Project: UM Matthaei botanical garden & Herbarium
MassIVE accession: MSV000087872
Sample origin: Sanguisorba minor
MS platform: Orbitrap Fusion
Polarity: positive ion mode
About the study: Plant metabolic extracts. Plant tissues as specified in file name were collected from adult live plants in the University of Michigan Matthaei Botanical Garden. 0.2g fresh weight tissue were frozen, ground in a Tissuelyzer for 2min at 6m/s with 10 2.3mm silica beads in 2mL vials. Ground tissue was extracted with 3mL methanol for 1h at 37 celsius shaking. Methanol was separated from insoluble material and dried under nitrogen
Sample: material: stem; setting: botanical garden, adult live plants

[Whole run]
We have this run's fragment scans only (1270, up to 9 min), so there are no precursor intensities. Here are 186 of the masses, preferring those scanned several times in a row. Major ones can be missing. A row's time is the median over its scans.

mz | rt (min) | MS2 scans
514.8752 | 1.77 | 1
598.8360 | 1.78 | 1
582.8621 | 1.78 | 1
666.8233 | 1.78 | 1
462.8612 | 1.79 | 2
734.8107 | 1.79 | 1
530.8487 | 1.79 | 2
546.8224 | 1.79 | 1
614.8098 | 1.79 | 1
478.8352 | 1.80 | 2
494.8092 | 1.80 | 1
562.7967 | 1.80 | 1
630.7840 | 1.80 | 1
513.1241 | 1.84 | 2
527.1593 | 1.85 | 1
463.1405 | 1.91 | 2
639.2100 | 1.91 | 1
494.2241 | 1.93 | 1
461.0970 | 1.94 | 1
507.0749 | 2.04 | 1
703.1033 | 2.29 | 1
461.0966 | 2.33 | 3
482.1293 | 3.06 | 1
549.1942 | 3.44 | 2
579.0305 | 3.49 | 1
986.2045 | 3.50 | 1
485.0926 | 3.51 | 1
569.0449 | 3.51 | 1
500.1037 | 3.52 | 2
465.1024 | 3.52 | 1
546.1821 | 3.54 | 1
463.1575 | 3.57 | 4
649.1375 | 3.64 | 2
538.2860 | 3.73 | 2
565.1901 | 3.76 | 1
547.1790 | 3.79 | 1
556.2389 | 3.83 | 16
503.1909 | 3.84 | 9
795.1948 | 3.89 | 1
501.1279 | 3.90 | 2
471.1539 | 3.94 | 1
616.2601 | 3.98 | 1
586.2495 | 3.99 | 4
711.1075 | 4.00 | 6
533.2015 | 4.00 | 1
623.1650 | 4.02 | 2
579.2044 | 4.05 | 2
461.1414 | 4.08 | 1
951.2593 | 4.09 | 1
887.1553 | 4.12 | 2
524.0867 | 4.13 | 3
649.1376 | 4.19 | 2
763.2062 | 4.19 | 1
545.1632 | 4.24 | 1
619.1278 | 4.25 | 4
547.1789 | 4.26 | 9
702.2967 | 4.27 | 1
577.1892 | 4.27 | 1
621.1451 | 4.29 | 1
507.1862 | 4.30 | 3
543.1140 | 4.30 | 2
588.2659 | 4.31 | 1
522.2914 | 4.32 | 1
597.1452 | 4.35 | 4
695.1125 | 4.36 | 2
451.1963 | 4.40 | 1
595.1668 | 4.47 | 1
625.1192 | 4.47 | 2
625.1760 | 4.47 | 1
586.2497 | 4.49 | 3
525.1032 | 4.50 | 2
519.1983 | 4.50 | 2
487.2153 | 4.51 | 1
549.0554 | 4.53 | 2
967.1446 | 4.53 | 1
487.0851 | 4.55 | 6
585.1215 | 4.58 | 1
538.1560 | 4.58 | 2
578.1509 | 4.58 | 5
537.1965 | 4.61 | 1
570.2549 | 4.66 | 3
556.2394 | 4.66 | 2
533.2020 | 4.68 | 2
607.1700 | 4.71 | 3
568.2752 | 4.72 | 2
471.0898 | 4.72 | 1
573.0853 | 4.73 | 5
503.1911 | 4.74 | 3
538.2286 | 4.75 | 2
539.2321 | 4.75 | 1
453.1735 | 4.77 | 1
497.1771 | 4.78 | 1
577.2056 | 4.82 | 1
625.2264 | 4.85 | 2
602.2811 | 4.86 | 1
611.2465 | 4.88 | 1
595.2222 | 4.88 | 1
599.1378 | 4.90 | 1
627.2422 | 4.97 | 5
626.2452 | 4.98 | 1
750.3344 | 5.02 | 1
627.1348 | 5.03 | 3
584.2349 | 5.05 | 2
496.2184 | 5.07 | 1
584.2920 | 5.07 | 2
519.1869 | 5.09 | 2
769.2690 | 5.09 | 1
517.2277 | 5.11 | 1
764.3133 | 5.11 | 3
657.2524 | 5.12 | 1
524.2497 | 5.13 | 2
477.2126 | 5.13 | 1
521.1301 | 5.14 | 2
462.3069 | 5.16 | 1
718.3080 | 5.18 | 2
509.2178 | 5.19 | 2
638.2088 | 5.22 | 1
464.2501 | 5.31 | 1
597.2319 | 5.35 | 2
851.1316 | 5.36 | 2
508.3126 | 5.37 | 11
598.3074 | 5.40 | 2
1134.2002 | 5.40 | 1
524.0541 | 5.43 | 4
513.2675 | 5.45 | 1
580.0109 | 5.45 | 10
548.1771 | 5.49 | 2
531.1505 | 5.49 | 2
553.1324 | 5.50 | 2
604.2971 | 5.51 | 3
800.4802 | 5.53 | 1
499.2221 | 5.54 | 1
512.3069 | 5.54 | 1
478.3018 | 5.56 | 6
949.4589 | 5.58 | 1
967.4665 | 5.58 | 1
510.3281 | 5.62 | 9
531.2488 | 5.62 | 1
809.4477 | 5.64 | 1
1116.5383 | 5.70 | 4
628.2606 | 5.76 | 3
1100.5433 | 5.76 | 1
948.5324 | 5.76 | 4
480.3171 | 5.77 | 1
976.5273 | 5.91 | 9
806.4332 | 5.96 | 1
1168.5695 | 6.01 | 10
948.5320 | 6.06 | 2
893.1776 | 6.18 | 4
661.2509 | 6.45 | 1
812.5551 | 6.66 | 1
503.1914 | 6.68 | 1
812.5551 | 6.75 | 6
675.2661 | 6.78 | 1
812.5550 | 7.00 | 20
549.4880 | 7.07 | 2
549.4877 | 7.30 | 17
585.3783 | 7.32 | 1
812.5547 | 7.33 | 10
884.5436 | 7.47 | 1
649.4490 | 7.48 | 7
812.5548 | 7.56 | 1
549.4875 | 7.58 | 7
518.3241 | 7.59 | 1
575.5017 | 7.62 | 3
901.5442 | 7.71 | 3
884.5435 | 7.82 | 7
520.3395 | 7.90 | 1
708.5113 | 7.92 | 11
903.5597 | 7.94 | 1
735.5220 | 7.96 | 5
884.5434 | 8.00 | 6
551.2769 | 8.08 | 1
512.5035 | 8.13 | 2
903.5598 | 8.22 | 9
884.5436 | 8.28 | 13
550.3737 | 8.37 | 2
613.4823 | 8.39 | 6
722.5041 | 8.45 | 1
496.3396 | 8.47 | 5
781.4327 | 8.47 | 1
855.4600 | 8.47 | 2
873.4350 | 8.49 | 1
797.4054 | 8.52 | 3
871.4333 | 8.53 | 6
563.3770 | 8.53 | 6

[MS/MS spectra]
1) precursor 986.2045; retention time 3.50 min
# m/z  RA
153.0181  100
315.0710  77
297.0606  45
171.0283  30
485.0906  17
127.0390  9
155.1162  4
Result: [2M+NH4]+ of C20H20O14; probably O=C(OCC1OC(OC(=O)c2cc(O)c(O)c(O)c2)C(O)C(O)C1O)c1cc(O)c(O)c(O)c1 or a near isomer. This ion alone may not settle the call.
Annotated peaks:
127.0390: C6H7O3+
153.0181: C7H5O4+
171.0283: C7H7O5+
297.0606: C13H13O8+
315.0710: C13H15O9+

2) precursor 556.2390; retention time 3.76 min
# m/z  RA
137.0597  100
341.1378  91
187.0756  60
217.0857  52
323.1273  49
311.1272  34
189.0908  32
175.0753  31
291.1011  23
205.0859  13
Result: COc1cc(C(O)C2COC(c3ccc(OC4OC(CO)C(O)C(O)C4O)c(OC)c3)C2CO)ccc1O or a close isomer (C26H34O12, [M+NH4]+). Likely class: Lignan glycosides.
Chance of each structure for C26H34O12 [M+NH4]+:
olivil 4-O-glucopyranoside, COc1cc(CC2(O)COC(c3ccc(OC4OC(CO)C(O)C(O)C4O)c(OC)c3)C2CO)ccc1O 8%
COc1cc(C(O)C2COC(c3ccc(OC4OC(CO)C(O)C(O)C4O)c(OC)c3)C2CO)ccc1O 8%
Olivil 4'-O-glucoside, COc1cc(C2OCC(O)(Cc3ccc(OC4OC(CO)C(O)C(O)C4O)c(OC)c3)C2CO)ccc1O 6%
COc1cc2c(cc1O)CC(O)(CO)C(CO)C2c1ccc(OC2OC(CO)C(O)C(O)C2O)c(OC)c1 5%
Tanegoside (Not validated), COc1cc(C2OCC(C(OC3OC(CO)C(O)C(O)C3O)c3ccc(O)c(OC)c3)C2CO)ccc1O 4%
not listed 69%
Annotated peaks:
137.0597: C8H9O2+
175.0753: C11H11O2+
187.0756: C12H11O2+
189.0908: C12H13O2+
205.0859: C12H13O3+
217.0857: C13H13O3+
291.1011: C19H15O3+

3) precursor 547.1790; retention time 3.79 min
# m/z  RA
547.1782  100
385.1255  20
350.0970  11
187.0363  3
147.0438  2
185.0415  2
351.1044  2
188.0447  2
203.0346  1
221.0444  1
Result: [M+Na]+ of C25H32O12; a weak lead is COc1cc(C(O)C(CO)Oc2ccc(C=CCO)cc2OC2OC(CO)C(O)C(O)C2O)ccc1O or something close to it.
Chance of each structure for C25H32O12 [M+Na]+:
COc1cc(C(O)C(CO)Oc2ccc(C=CCO)cc2OC2OC(CO)C(O)C(O)C2O)ccc1O 16%
COc1cc(C(O)C(O)COc2ccc(C=COC3OC(CO)C(O)C(O)C3O)cc2OC)ccc1O 9%
not listed 75%
Annotated peaks:
147.0438: C9H7O2+
185.0415: C6H10NaO5+
187.0363: C9H8NaO3+
203.0346: C11H7O4+
221.0444: C11H9O5+
350.0970: C15H19NaO8+•
351.1044: C15H20NaO8+ (loss of C10H12O4)
385.1255: C19H22NaO7+ (loss of C6H10O5)
547.1782: C25H32NaO12+ precursor

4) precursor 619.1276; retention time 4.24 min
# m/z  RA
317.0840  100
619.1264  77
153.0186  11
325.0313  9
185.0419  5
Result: [M+Na]+ of C26H28O16; a weak lead is Quercetin 3-sambubioside, O=c1c(OC2OC(CO)C(O)C(O)C2OC2OCC(O)C(O)C2O)c(-c2ccc(O)c(O)c2)oc2cc(O)cc(O)c12 or something close to it. Likely class: Flavonoids.
Chance of each structure for C26H28O16 [M+Na]+:
Quercetin 3-sambubioside, O=c1c(OC2OC(CO)C(O)C(O)C2OC2OCC(O)C(O)C2O)c(-c2ccc(O)c(O)c2)oc2cc(O)cc(O)c12 29%
Quercetin-3-O-vicianoside, O=c1c(OC2OC(COC3OCC(O)C(O)C3O)C(O)C(O)C2O)c(-c2ccc(O)c(O)c2)oc2cc(O)cc(O)c12 5%
not listed 66%
Annotated peaks:
153.0186: C7H5O4+
185.0419: C6H10NaO5+
317.0840: C11H18NaO9+
325.0313: C15H10NaO7+
619.1264: C26H28NaO16+ precursor

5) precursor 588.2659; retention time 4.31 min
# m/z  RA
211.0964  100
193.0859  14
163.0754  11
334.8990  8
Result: [M+NH4]+ of C27H38O13; a weak lead is COc1cc(C(O)C(CO)Oc2c(OC)cc(CCCO)cc2OC)ccc1OC1OC(CO)C(O)C(O)C1O or something close to it. Likely class: Lignan glycosides.
Annotated peaks:
163.0754: C10H11O2+
193.0859: C11H13O3+
211.0964: C11H15O4+

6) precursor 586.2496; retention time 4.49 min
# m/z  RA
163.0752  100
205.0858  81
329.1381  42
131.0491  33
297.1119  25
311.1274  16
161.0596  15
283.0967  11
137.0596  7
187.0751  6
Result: [M+NH4]+ of C27H36O13; a weak lead is COc1cc(C=CCO)ccc1OC(CO)C(OC1OC(CO)C(O)C(O)C1O)c1cc(OC)c(O)c(OC)c1 or something close to it.
Chance of each structure for C27H36O13 [M+NH4]+:
COc1cc(C=CCO)ccc1OC(CO)C(OC1OC(CO)C(O)C(O)C1O)c1cc(OC)c(O)c(OC)c1 32%
COc1cc(C=CCO)ccc1OC(CO)C(O)c1cc(OC)c(OC2OC(CO)C(O)C(O)C2O)c(OC)c1 7%
not listed 61%
Annotated peaks:
131.0491: C9H7O+
137.0596: C8H9O2+
161.0596: C10H9O2+
163.0752: C10H11O2+
187.0751: C12H11O2+
205.0858: C12H13O3+
283.0967: C17H15O4+
297.1119: C18H17O4+
311.1274: C19H19O4+
329.1381: C19H21O5+

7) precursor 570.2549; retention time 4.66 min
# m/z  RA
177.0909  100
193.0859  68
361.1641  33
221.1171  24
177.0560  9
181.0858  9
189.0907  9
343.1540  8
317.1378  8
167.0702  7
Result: [M+NH4]+ of C27H36O12; a weak lead is COc1cc(C2Oc3c(OC)cc(CCCO)cc3C2COC2OC(CO)C(O)C(O)C2O)cc(OC)c1O or something close to it. Likely class: 2-arylbenzofuran flavonoids.
Chance of each structure for C27H36O12 [M+NH4]+:
COc1cc(C2Oc3c(OC)cc(CCCO)cc3C2COC2OC(CO)C(O)C(O)C2O)cc(OC)c1O 25%
not listed 75%
Annotated peaks:
167.0702: C9H11O3+
177.0909: C11H13O2+
181.0858: C10H13O3+
189.0907: C12H13O2+
193.0859: C11H13O3+
221.1171: C13H17O3+
317.1378: C18H21O5+
343.1540: C20H23O5+
361.1641: C20H25O6+

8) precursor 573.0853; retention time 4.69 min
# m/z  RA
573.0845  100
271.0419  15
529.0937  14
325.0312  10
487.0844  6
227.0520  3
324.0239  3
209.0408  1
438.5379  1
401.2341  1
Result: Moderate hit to Quercetin 3-O-malonylglucoside, O=C(O)CC(=O)OCC1OC(Oc2c(-c3ccc(O)c(O)c3)oc3cc(O)cc(O)c3c2=O)C(O)C(O)C1O; C24H22O15 as [M+Na]+. The formula is firmer than the structure. Class: Phenylpropanoids and polyketides / Flavonoids.
Annotated peaks:
227.0520: C8H12NaO6+
271.0419: C9H12NaO8+
324.0239: C15H9NaO7+•
325.0312: C15H10NaO7+
487.0844: C21H20NaO12+ (loss of C3H2O3)
529.0937: C23H22NaO13+ (loss of CO2)
573.0845: C24H22NaO15+ precursor

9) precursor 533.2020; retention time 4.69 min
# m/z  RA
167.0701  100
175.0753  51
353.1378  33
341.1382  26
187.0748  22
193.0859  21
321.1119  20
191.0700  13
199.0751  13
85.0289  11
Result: [M+H-H2O]+ of C27H34O12; a weak lead is COc1cc(C2Oc3c(OC)cc(C=CCO)cc3C2COC2OC(CO)C(O)C(O)C2O)cc(OC)c1O or something close to it. Likely class: 2-arylbenzofuran flavonoids.
Annotated peaks:
85.0289: C4H5O2+
167.0701: C9H11O3+
175.0753: C11H11O2+
187.0748: C12H11O2+
191.0700: C11H11O3+
193.0859: C11H13O3+
199.0751: C13H11O2+
321.1119: C20H17O4+
341.1382: C20H21O5+ (loss of C7H12O6)
353.1378: C21H21O5+ (loss of C6H12O6)

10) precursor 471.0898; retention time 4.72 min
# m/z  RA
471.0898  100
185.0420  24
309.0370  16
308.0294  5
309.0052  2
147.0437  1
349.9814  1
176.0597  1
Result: [M+Na]+ of C21H20O11; probably Kaempferol-3-O-glucoside, O=c1c(OC2OC(CO)C(O)C(O)C2O)c(-c2ccc(O)cc2)oc2cc(O)cc(O)c12 or a near isomer. Likely class: Flavonoids.
Annotated peaks:
147.0437: C9H7O2+
185.0420: C6H10NaO5+
308.0294: C15H9NaO6+•
309.0370: C15H10NaO6+ (loss of C6H10O5)
471.0898: C21H20NaO11+ precursor

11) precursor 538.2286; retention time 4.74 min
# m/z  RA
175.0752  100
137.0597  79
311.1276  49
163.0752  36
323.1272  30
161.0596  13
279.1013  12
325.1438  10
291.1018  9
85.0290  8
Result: [M+NH4]+ of C26H32O11; a weak lead is COc1cc(C2Oc3c(OC)cc(C=CCO)cc3C2COC2OC(CO)C(O)C(O)C2O)ccc1O or something close to it. Likely class: 2-arylbenzofuran flavonoids.
Annotated peaks:
85.0290: C4H5O2+
137.0597: C8H9O2+
161.0596: C10H9O2+
163.0752: C10H11O2+
175.0752: C11H11O2+
279.1013: C18H15O3+
291.1018: C19H15O3+
311.1276: C19H19O4+
325.1438: C20H21O4+

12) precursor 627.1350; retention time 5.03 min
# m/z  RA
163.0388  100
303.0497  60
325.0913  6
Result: [M+H]+ of C30H26O15; a weak lead is O=C(C=Cc1ccc(O)c(O)c1)OCC1OC(Oc2ccc(-c3oc4cc(O)cc(O)c4c(=O)c3O)cc2O)C(O)C(O)C1O or something close to it. Likely class: Flavonoids.
Annotated peaks:
163.0388: C9H7O3+
303.0497: C15H11O7+
325.0913: C15H17O8+

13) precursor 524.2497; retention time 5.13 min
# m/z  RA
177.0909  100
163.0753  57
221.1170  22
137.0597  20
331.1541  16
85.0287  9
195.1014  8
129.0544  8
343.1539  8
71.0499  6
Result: [M+NH4]+ of C26H34O10; probably Icariside E4, COc1cc(C2Oc3c(OC)cc(CCCO)cc3C2CO)ccc1OC1OC(C)C(O)C(O)C1O or a near isomer.
Chance of each structure for C26H34O10 [M+NH4]+:
Icariside E4, COc1cc(C2Oc3c(OC)cc(CCCO)cc3C2CO)ccc1OC1OC(C)C(O)C(O)C1O 24%
Dihydrodehydrodiconiferyl alcohol 9-O-, COc1cc(C2Oc3c(OC)cc(CCCO)cc3C2COC2OC(C)C(O)C(O)C2O)ccc1O 10%
COc1ccc(C2Oc3c(OC)cc(CCCO)cc3C2COC2OC(C)C(O)C(O)C2O)cc1O 7%
not listed 59%
Annotated peaks:
71.0499: C4H7O+
85.0287: C4H5O2+
129.0544: C6H9O3+
137.0597: C8H9O2+
163.0753: C10H11O2+
177.0909: C11H13O2+
195.1014: C11H15O3+
221.1170: C13H17O3+
331.1541: C19H23O5+ (loss of C7H15NO5)
343.1539: C20H23O5+ (loss of C6H15NO5)

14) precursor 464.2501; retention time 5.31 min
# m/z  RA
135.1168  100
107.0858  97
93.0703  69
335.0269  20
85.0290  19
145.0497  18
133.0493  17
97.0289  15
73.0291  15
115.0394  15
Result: C21H34O10, [M+NH4]+: C1(OCC2=CCC3CC2C3(C)C)OC(COC2OCC(O)(CO)C2O)C(O)C(O)C1O or an isomer (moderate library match). Alternative with the same formula: [(1S,5R)-6,6-Dimethylbicyclo[3.1.1]hept-2-en-2-yl]methyl 6-O-alpha-L-arabinopyranosyl-beta-D-glucopyranoside (CC1(C)C2CC=C(COC3OC(COC4OCC(O)C(O)C4O)C(O)C(O)C3O)C1C2). Compound class: Prenol lipids.
Annotated peaks:
73.0291: C3H5O2+
85.0290: C4H5O2+
93.0703: C7H9+
97.0289: C5H5O2+
107.0858: C8H11+
115.0394: C5H7O3+
133.0493: C5H9O4+
135.1168: C10H15+
145.0497: C6H9O4+

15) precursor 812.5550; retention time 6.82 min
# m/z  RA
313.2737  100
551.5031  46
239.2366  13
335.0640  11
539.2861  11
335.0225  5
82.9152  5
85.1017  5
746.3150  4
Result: [M+NH4]+ of SQDG 16:0_16:0, C41H78O12S (rule-based lipid annotation). The spectrum gives chain length, not branching or attachment site.
Annotated peaks:
85.1017: C6H13+
239.2366: C16H31O+
313.2737: C19H37O3+
335.0640: C9H19O11S+
551.5031: C35H67O4+

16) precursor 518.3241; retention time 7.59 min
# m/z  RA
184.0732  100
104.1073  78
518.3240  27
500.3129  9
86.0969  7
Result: [M+H]+ of LPC 18:3, C26H48NO7P (rule-based lipid annotation).
Annotated peaks:
86.0969: C5H12N+
104.1073: C5H14NO+
184.0732: C5H15NO4P+
500.3129: C26H47NO6P+ (loss of H2O)
518.3240: C26H49NO7P+ precursor

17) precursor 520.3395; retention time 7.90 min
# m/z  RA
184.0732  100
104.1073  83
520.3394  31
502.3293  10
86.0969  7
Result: [M+H]+ of LPC 18:2, C26H50NO7P (rule-based lipid annotation).
Annotated peaks:
86.0969: C5H12N+
104.1073: C5H14NO+
184.0732: C5H15NO4P+
502.3293: C26H49NO6P+ (loss of H2O)
520.3394: C26H51NO7P+ precursor

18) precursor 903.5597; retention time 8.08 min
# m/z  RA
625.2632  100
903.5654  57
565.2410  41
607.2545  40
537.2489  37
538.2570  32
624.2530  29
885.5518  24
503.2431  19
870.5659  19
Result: [M+H]+ of C55H74N4O7; a weak lead is C=Cc1c(C)c2cc3nc(c4c5nc(cc6[nH]c(cc1[nH]2)c(C)c6CC)C(C)=C5C(=O)OC4(O)C(=O)OC)C(CCC(=O)OCC=C(C)CCCC(C)CCCC(C)CCCC(C)C)C3C or something close to it. Likely class: Tetrapyrroles and derivatives.
Annotated peaks:
537.2489: C32H33N4O4+
607.2545: C35H35N4O6+
625.2632: C35H37N4O7+
885.5518: C55H73N4O6+ (loss of H2O)
903.5654: C55H75N4O7+ precursor

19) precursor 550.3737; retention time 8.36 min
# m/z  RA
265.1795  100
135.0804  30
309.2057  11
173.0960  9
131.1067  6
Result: [M+NH4]+ of C31H48O7; best candidate, uncertain: CCCCOCCOCC(O)COc1ccc(C(C)(C)c2ccc(OCC(O)COCCCC)cc2)cc1. Likely class: Benzene and substituted derivatives.
Chance of each structure for C31H48O7 [M+NH4]+:
CCCCOCCOCC(O)COc1ccc(C(C)(C)c2ccc(OCC(O)COCCCC)cc2)cc1 65%
CC(C)COCCOCC(O)COc1ccc(C(C)(C)c2ccc(OCC(O)COCC(C)C)cc2)cc1 (in silico) 3%
not listed 32%
Annotated peaks:
131.1067: C7H15O2+
135.0804: C9H11O+
173.0960: C12H13O+
265.1795: C16H25O3+
309.2057: C18H29O4+

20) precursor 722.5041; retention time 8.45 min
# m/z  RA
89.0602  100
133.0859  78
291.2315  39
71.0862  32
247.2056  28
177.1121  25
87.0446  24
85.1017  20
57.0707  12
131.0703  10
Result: [M+NH4]+ of C37H68O12; a weak lead is CCCCCCCCCc1ccc(OCCOCCOCCOCCOCCOCCOCCOCCOCCOCCOCCO)cc1 or something close to it. Likely class: Phenol ethers.
Chance of each structure for C37H68O12 [M+NH4]+:
CCCCCCCCCc1ccc(OCCOCCOCCOCCOCCOCCOCCOCCOCCOCCOCCO)cc1 37%
CCCCCCC(C)(C)c1ccc(OCCOCCOCCOCCOCCOCCOCCOCCOCCOCCOCCO)cc1 11%
CCC(C)CCC(CC)c1ccc(OCCOCCOCCOCCOCCOCCOCCOCCOCCOCCOCCO)cc1 6%
not listed 46%
Annotated peaks:
57.0707: C4H9+
71.0862: C5H11+
85.1017: C6H13+
87.0446: C4H7O2+
89.0602: C4H9O2+
131.0703: C6H11O3+
133.0859: C6H13O3+
177.1121: C8H17O4+
247.2056: C17H27O+
291.2315: C19H31O2+

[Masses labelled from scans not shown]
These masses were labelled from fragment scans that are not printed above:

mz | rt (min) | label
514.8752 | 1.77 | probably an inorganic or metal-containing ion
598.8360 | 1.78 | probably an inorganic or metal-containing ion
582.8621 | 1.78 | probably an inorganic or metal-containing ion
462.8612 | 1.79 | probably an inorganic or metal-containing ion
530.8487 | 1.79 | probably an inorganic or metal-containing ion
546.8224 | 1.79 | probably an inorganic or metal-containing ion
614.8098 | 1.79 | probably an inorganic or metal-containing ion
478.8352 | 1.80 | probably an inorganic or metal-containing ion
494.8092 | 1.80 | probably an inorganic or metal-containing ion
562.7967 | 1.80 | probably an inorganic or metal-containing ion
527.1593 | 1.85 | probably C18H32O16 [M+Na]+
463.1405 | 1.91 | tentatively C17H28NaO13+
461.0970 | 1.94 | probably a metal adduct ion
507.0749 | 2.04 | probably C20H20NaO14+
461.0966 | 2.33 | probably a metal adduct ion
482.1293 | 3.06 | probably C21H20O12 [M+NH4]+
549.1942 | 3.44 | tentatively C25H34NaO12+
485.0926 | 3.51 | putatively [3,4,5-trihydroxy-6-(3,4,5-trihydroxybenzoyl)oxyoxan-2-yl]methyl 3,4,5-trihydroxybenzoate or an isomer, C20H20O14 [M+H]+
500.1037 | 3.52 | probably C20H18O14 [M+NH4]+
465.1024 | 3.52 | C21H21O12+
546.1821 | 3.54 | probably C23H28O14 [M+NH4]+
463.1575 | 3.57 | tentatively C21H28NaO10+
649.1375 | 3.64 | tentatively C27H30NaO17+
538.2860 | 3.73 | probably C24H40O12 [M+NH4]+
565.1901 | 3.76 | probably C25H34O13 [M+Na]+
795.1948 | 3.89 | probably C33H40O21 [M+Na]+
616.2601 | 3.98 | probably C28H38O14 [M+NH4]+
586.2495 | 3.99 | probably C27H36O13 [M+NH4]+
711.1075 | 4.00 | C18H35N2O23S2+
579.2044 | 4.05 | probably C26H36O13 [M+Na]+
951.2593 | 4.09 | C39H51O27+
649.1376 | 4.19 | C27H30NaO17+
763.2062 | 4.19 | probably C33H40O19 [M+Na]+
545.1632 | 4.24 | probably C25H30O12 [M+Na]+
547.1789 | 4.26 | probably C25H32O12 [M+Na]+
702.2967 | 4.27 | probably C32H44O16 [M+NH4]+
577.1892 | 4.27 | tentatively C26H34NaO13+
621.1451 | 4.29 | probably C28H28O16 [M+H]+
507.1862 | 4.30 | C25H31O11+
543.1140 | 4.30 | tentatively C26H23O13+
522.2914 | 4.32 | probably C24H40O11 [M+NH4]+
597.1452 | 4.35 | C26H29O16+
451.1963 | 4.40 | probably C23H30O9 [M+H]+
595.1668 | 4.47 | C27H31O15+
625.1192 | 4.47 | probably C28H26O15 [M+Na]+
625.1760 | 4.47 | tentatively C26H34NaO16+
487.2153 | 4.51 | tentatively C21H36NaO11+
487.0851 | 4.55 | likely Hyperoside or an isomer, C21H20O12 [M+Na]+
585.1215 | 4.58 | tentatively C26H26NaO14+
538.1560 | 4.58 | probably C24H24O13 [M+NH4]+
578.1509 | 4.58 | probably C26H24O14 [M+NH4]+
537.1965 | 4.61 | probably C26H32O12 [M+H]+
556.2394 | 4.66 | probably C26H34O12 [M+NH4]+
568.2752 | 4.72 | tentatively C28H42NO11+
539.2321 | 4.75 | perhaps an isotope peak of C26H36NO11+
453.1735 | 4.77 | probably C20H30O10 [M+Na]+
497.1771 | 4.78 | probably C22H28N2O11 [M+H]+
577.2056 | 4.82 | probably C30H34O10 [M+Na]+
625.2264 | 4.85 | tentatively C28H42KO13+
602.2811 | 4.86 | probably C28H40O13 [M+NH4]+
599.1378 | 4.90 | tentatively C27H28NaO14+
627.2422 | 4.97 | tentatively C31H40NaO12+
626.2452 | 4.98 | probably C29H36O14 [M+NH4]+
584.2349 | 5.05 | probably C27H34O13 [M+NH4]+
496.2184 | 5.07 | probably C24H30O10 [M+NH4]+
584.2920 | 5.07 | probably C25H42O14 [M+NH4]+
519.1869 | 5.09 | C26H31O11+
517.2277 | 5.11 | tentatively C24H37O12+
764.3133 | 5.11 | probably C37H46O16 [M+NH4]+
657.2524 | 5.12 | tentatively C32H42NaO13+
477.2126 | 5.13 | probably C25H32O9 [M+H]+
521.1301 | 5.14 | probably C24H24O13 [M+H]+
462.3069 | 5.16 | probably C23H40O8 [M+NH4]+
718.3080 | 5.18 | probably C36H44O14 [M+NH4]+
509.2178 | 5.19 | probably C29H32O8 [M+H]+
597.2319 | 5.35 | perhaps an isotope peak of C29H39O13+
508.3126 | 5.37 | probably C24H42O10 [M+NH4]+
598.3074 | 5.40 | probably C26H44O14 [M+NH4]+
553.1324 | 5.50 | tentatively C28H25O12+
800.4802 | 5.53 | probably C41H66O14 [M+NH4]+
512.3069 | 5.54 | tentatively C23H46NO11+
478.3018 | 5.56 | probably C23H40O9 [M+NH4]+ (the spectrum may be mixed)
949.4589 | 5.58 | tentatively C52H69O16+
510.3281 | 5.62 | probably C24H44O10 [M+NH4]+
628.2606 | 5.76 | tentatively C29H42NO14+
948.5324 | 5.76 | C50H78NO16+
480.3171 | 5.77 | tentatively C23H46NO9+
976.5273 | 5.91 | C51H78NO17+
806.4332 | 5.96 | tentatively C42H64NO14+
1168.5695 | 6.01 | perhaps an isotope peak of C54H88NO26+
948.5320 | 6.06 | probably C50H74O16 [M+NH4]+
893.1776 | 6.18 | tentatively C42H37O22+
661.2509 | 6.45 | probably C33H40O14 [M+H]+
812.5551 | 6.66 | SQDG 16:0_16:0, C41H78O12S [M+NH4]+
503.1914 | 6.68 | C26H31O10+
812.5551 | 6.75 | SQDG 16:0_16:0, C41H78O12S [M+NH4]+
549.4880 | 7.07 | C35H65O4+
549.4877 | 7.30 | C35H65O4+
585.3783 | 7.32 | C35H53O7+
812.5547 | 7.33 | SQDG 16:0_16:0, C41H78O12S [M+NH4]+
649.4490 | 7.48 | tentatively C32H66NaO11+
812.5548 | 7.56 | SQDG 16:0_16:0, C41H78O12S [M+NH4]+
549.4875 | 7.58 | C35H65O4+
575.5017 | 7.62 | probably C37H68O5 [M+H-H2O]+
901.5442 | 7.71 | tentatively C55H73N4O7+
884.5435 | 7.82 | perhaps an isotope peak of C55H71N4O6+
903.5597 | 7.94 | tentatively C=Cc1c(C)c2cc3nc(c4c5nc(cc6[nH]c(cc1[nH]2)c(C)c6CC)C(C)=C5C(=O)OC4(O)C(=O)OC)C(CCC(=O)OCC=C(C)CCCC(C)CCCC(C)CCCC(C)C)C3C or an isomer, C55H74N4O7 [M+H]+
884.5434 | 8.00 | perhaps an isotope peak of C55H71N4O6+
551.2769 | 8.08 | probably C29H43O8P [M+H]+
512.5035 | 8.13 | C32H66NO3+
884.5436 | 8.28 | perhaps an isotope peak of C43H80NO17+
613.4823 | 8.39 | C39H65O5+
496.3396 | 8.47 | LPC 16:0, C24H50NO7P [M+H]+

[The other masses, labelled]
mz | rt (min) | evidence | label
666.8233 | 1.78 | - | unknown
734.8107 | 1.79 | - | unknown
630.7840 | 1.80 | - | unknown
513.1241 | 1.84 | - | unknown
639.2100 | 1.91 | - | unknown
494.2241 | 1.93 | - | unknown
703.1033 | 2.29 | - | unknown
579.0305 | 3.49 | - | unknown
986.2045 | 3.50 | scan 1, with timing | likely O=C(OCC1OC(OC(=O)c2cc(O)c(O)c(O)c2)C(O)C(O)C1O)c1cc(O)c(O)c(O)c1 or an isomer, C20H20O14 [2M+NH4]+, though it may just be [2M+NH4]+ of the molecule that gives 485.0926 (C20H20O14)
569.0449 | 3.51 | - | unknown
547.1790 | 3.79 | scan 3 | tentatively COc1cc(C(O)C(CO)Oc2ccc(C=CCO)cc2OC2OC(CO)C(O)C(O)C2O)ccc1O or an isomer, C25H32O12 [M+Na]+
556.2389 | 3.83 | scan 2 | COc1cc(C(O)C2COC(c3ccc(OC4OC(CO)C(O)C(O)C4O)c(OC)c3)C2CO)ccc1O or an isomer, C26H34O12 [M+NH4]+
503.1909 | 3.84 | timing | probably [M+H-2H2O]+ of the molecule that gives 556.2389 (C26H34O12)
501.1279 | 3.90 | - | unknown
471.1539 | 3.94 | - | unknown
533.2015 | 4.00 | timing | probably [M+H-2H2O]+ of the molecule that gives 586.2495 (C27H36O13)
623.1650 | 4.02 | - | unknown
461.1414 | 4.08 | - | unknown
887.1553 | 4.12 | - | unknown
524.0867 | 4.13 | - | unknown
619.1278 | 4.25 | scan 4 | tentatively Quercetin 3-sambubioside or an isomer, C26H28O16 [M+Na]+
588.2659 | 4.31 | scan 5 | tentatively COc1cc(C(O)C(CO)Oc2c(OC)cc(CCCO)cc2OC)ccc1OC1OC(CO)C(O)C(O)C1O or an isomer, C27H38O13 [M+NH4]+
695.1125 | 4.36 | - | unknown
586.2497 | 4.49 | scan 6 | tentatively COc1cc(C=CCO)ccc1OC(CO)C(OC1OC(CO)C(O)C(O)C1O)c1cc(OC)c(O)c(OC)c1 or an isomer, C27H36O13 [M+NH4]+
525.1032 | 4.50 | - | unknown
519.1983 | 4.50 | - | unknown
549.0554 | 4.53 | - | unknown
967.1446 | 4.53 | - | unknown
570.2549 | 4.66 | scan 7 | tentatively COc1cc(C2Oc3c(OC)cc(CCCO)cc3C2COC2OC(CO)C(O)C(O)C2O)cc(OC)c1O or an isomer, C27H36O12 [M+NH4]+
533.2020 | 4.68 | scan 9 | tentatively COc1cc(C2Oc3c(OC)cc(C=CCO)cc3C2COC2OC(CO)C(O)C(O)C2O)cc(OC)c1O or an isomer, C27H34O12 [M+H-H2O]+
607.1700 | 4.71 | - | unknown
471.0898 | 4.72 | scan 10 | likely Kaempferol-3-O-glucoside or an isomer, C21H20O11 [M+Na]+
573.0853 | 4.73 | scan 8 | tentatively Quercetin 3-O-malonylglucoside or an isomer, C24H22O15 [M+Na]+
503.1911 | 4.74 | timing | probably [M+H-H2O]+ of the molecule that gives 538.2286 (C26H32O11)
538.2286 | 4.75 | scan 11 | tentatively COc1cc(C2Oc3c(OC)cc(C=CCO)cc3C2COC2OC(CO)C(O)C(O)C2O)ccc1O or an isomer, C26H32O11 [M+NH4]+
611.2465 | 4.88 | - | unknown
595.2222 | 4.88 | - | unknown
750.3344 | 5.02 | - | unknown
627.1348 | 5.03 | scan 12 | tentatively O=C(C=Cc1ccc(O)c(O)c1)OCC1OC(Oc2ccc(-c3oc4cc(O)cc(O)c4c(=O)c3O)cc2O)C(O)C(O)C1O or an isomer, C30H26O15 [M+H]+
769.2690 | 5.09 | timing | probably [M+Na]+ of the molecule that gives 764.3133 (C37H46O16)
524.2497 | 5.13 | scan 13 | likely Icariside E4 or an isomer, C26H34O10 [M+NH4]+
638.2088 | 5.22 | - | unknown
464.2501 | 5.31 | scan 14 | tentatively CC1(C)C2CC=C(COC3OC(COC4OCC(O)(CO)C4O)C(O)C(O)C3O)C1C2 or an isomer, C21H34O10 [M+NH4]+
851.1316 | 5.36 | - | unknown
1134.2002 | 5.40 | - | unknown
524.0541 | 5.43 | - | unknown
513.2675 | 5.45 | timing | probably [M+Na]+ of the molecule that gives 508.3126 (C24H42O10)
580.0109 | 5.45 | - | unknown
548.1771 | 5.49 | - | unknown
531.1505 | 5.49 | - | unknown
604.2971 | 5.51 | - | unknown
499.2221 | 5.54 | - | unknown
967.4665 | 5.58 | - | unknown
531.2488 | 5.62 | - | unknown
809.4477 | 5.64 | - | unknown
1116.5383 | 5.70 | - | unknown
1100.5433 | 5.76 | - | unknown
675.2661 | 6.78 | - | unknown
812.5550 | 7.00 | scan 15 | SQDG 16:0_16:0, C41H78O12S [M+NH4]+
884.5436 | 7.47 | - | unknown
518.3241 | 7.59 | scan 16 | LPC 18:3, C26H48NO7P [M+H]+
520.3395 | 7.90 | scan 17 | LPC 18:2, C26H50NO7P [M+H]+
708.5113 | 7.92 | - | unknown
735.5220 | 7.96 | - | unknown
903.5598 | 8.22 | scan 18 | tentatively C=Cc1c(C)c2cc3nc(c4c5nc(cc6[nH]c(cc1[nH]2)c(C)c6CC)C(C)=C5C(=O)OC4(O)C(=O)OC)C(CCC(=O)OCC=C(C)CCCC(C)CCCC(C)CCCC(C)C)C3C or an isomer, C55H74N4O7 [M+H]+
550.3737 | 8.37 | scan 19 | tentatively CCCCOCCOCC(O)COc1ccc(C(C)(C)c2ccc(OCC(O)COCCCC)cc2)cc1, C31H48O7 [M+NH4]+, usually a lab contaminant
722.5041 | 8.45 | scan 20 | tentatively CCCCCCCCCc1ccc(OCCOCCOCCOCCOCCOCCOCCOCCOCCOCCOCCO)cc1 or an isomer, C37H68O12 [M+NH4]+, usually a lab contaminant
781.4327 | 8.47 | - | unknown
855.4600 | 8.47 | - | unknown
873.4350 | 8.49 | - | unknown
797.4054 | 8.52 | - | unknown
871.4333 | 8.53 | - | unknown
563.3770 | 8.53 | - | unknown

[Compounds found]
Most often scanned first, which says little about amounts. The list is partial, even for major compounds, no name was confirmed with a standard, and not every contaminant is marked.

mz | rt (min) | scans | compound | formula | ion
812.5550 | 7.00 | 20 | SQDG 16:0_16:0 | C41H78O12S | [M+NH4]+
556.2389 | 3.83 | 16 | COc1cc(C(O)C2COC(c3ccc(OC4OC(CO)C(O)C(O)C4O)c(OC)c3)C2CO)ccc1O or an isomer | C26H34O12 | [M+NH4]+
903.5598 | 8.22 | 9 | tentatively C=Cc1c(C)c2cc3nc(c4c5nc(cc6[nH]c(cc1[nH]2)c(C)c6CC)C(C)=C5C(=O)OC4(O)C(=O)OC)C(CCC(=O)OCC=C(C)CCCC(C)CCCC(C)CCCC(C)C)C3C or an isomer | C55H74N4O7 | [M+H]+
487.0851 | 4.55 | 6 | likely Hyperoside or an isomer | C21H20O12 | [M+Na]+
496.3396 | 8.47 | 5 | LPC 16:0 | C24H50NO7P | [M+H]+
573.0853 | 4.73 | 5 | tentatively Quercetin 3-O-malonylglucoside or an isomer | C24H22O15 | [M+Na]+
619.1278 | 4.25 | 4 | tentatively Quercetin 3-sambubioside or an isomer | C26H28O16 | [M+Na]+
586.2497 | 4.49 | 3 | tentatively COc1cc(C=CCO)ccc1OC(CO)C(OC1OC(CO)C(O)C(O)C1O)c1cc(OC)c(O)c(OC)c1 or an isomer | C27H36O13 | [M+NH4]+
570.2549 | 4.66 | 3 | tentatively COc1cc(C2Oc3c(OC)cc(CCCO)cc3C2COC2OC(CO)C(O)C(O)C2O)cc(OC)c1O or an isomer | C27H36O12 | [M+NH4]+
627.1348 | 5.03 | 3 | tentatively O=C(C=Cc1ccc(O)c(O)c1)OCC1OC(Oc2ccc(-c3oc4cc(O)cc(O)c4c(=O)c3O)cc2O)C(O)C(O)C1O or an isomer | C30H26O15 | [M+H]+
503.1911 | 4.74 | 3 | tentatively COc1cc(C2Oc3c(OC)cc(C=CCO)cc3C2COC2OC(CO)C(O)C(O)C2O)ccc1O or an isomer | C26H32O11 | probably [M+H-H2O]+
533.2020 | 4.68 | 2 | tentatively COc1cc(C2Oc3c(OC)cc(C=CCO)cc3C2COC2OC(CO)C(O)C(O)C2O)cc(OC)c1O or an isomer | C27H34O12 | [M+H-H2O]+
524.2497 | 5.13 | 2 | likely Icariside E4 or an isomer | C26H34O10 | [M+NH4]+
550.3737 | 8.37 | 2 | tentatively CCCCOCCOCC(O)COc1ccc(C(C)(C)c2ccc(OCC(O)COCCCC)cc2)cc1, usually a lab contaminant | C31H48O7 | [M+NH4]+
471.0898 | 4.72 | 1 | likely Kaempferol-3-O-glucoside or an isomer | C21H20O11 | [M+Na]+
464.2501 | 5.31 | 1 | tentatively CC1(C)C2CC=C(COC3OC(COC4OCC(O)(CO)C4O)C(O)C(O)C3O)C1C2 or an isomer | C21H34O10 | [M+NH4]+
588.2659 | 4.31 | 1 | tentatively COc1cc(C(O)C(CO)Oc2c(OC)cc(CCCO)cc2OC)ccc1OC1OC(CO)C(O)C(O)C1O or an isomer | C27H38O13 | [M+NH4]+
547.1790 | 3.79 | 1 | tentatively COc1cc(C(O)C(CO)Oc2ccc(C=CCO)cc2OC2OC(CO)C(O)C(O)C2O)ccc1O or an isomer | C25H32O12 | [M+Na]+
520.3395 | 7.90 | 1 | LPC 18:2 | C26H50NO7P | [M+H]+
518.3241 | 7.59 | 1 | LPC 18:3 | C26H48NO7P | [M+H]+
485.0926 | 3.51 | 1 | putatively [3,4,5-trihydroxy-6-(3,4,5-trihydroxybenzoyl)oxyoxan-2-yl]methyl 3,4,5-trihydroxybenzoate or an isomer | C20H20O14 | [M+H]+
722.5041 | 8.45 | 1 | tentatively CCCCCCCCCc1ccc(OCCOCCOCCOCCOCCOCCOCCOCCOCCOCCOCCO)cc1 or an isomer, usually a lab contaminant | C37H68O12 | [M+NH4]+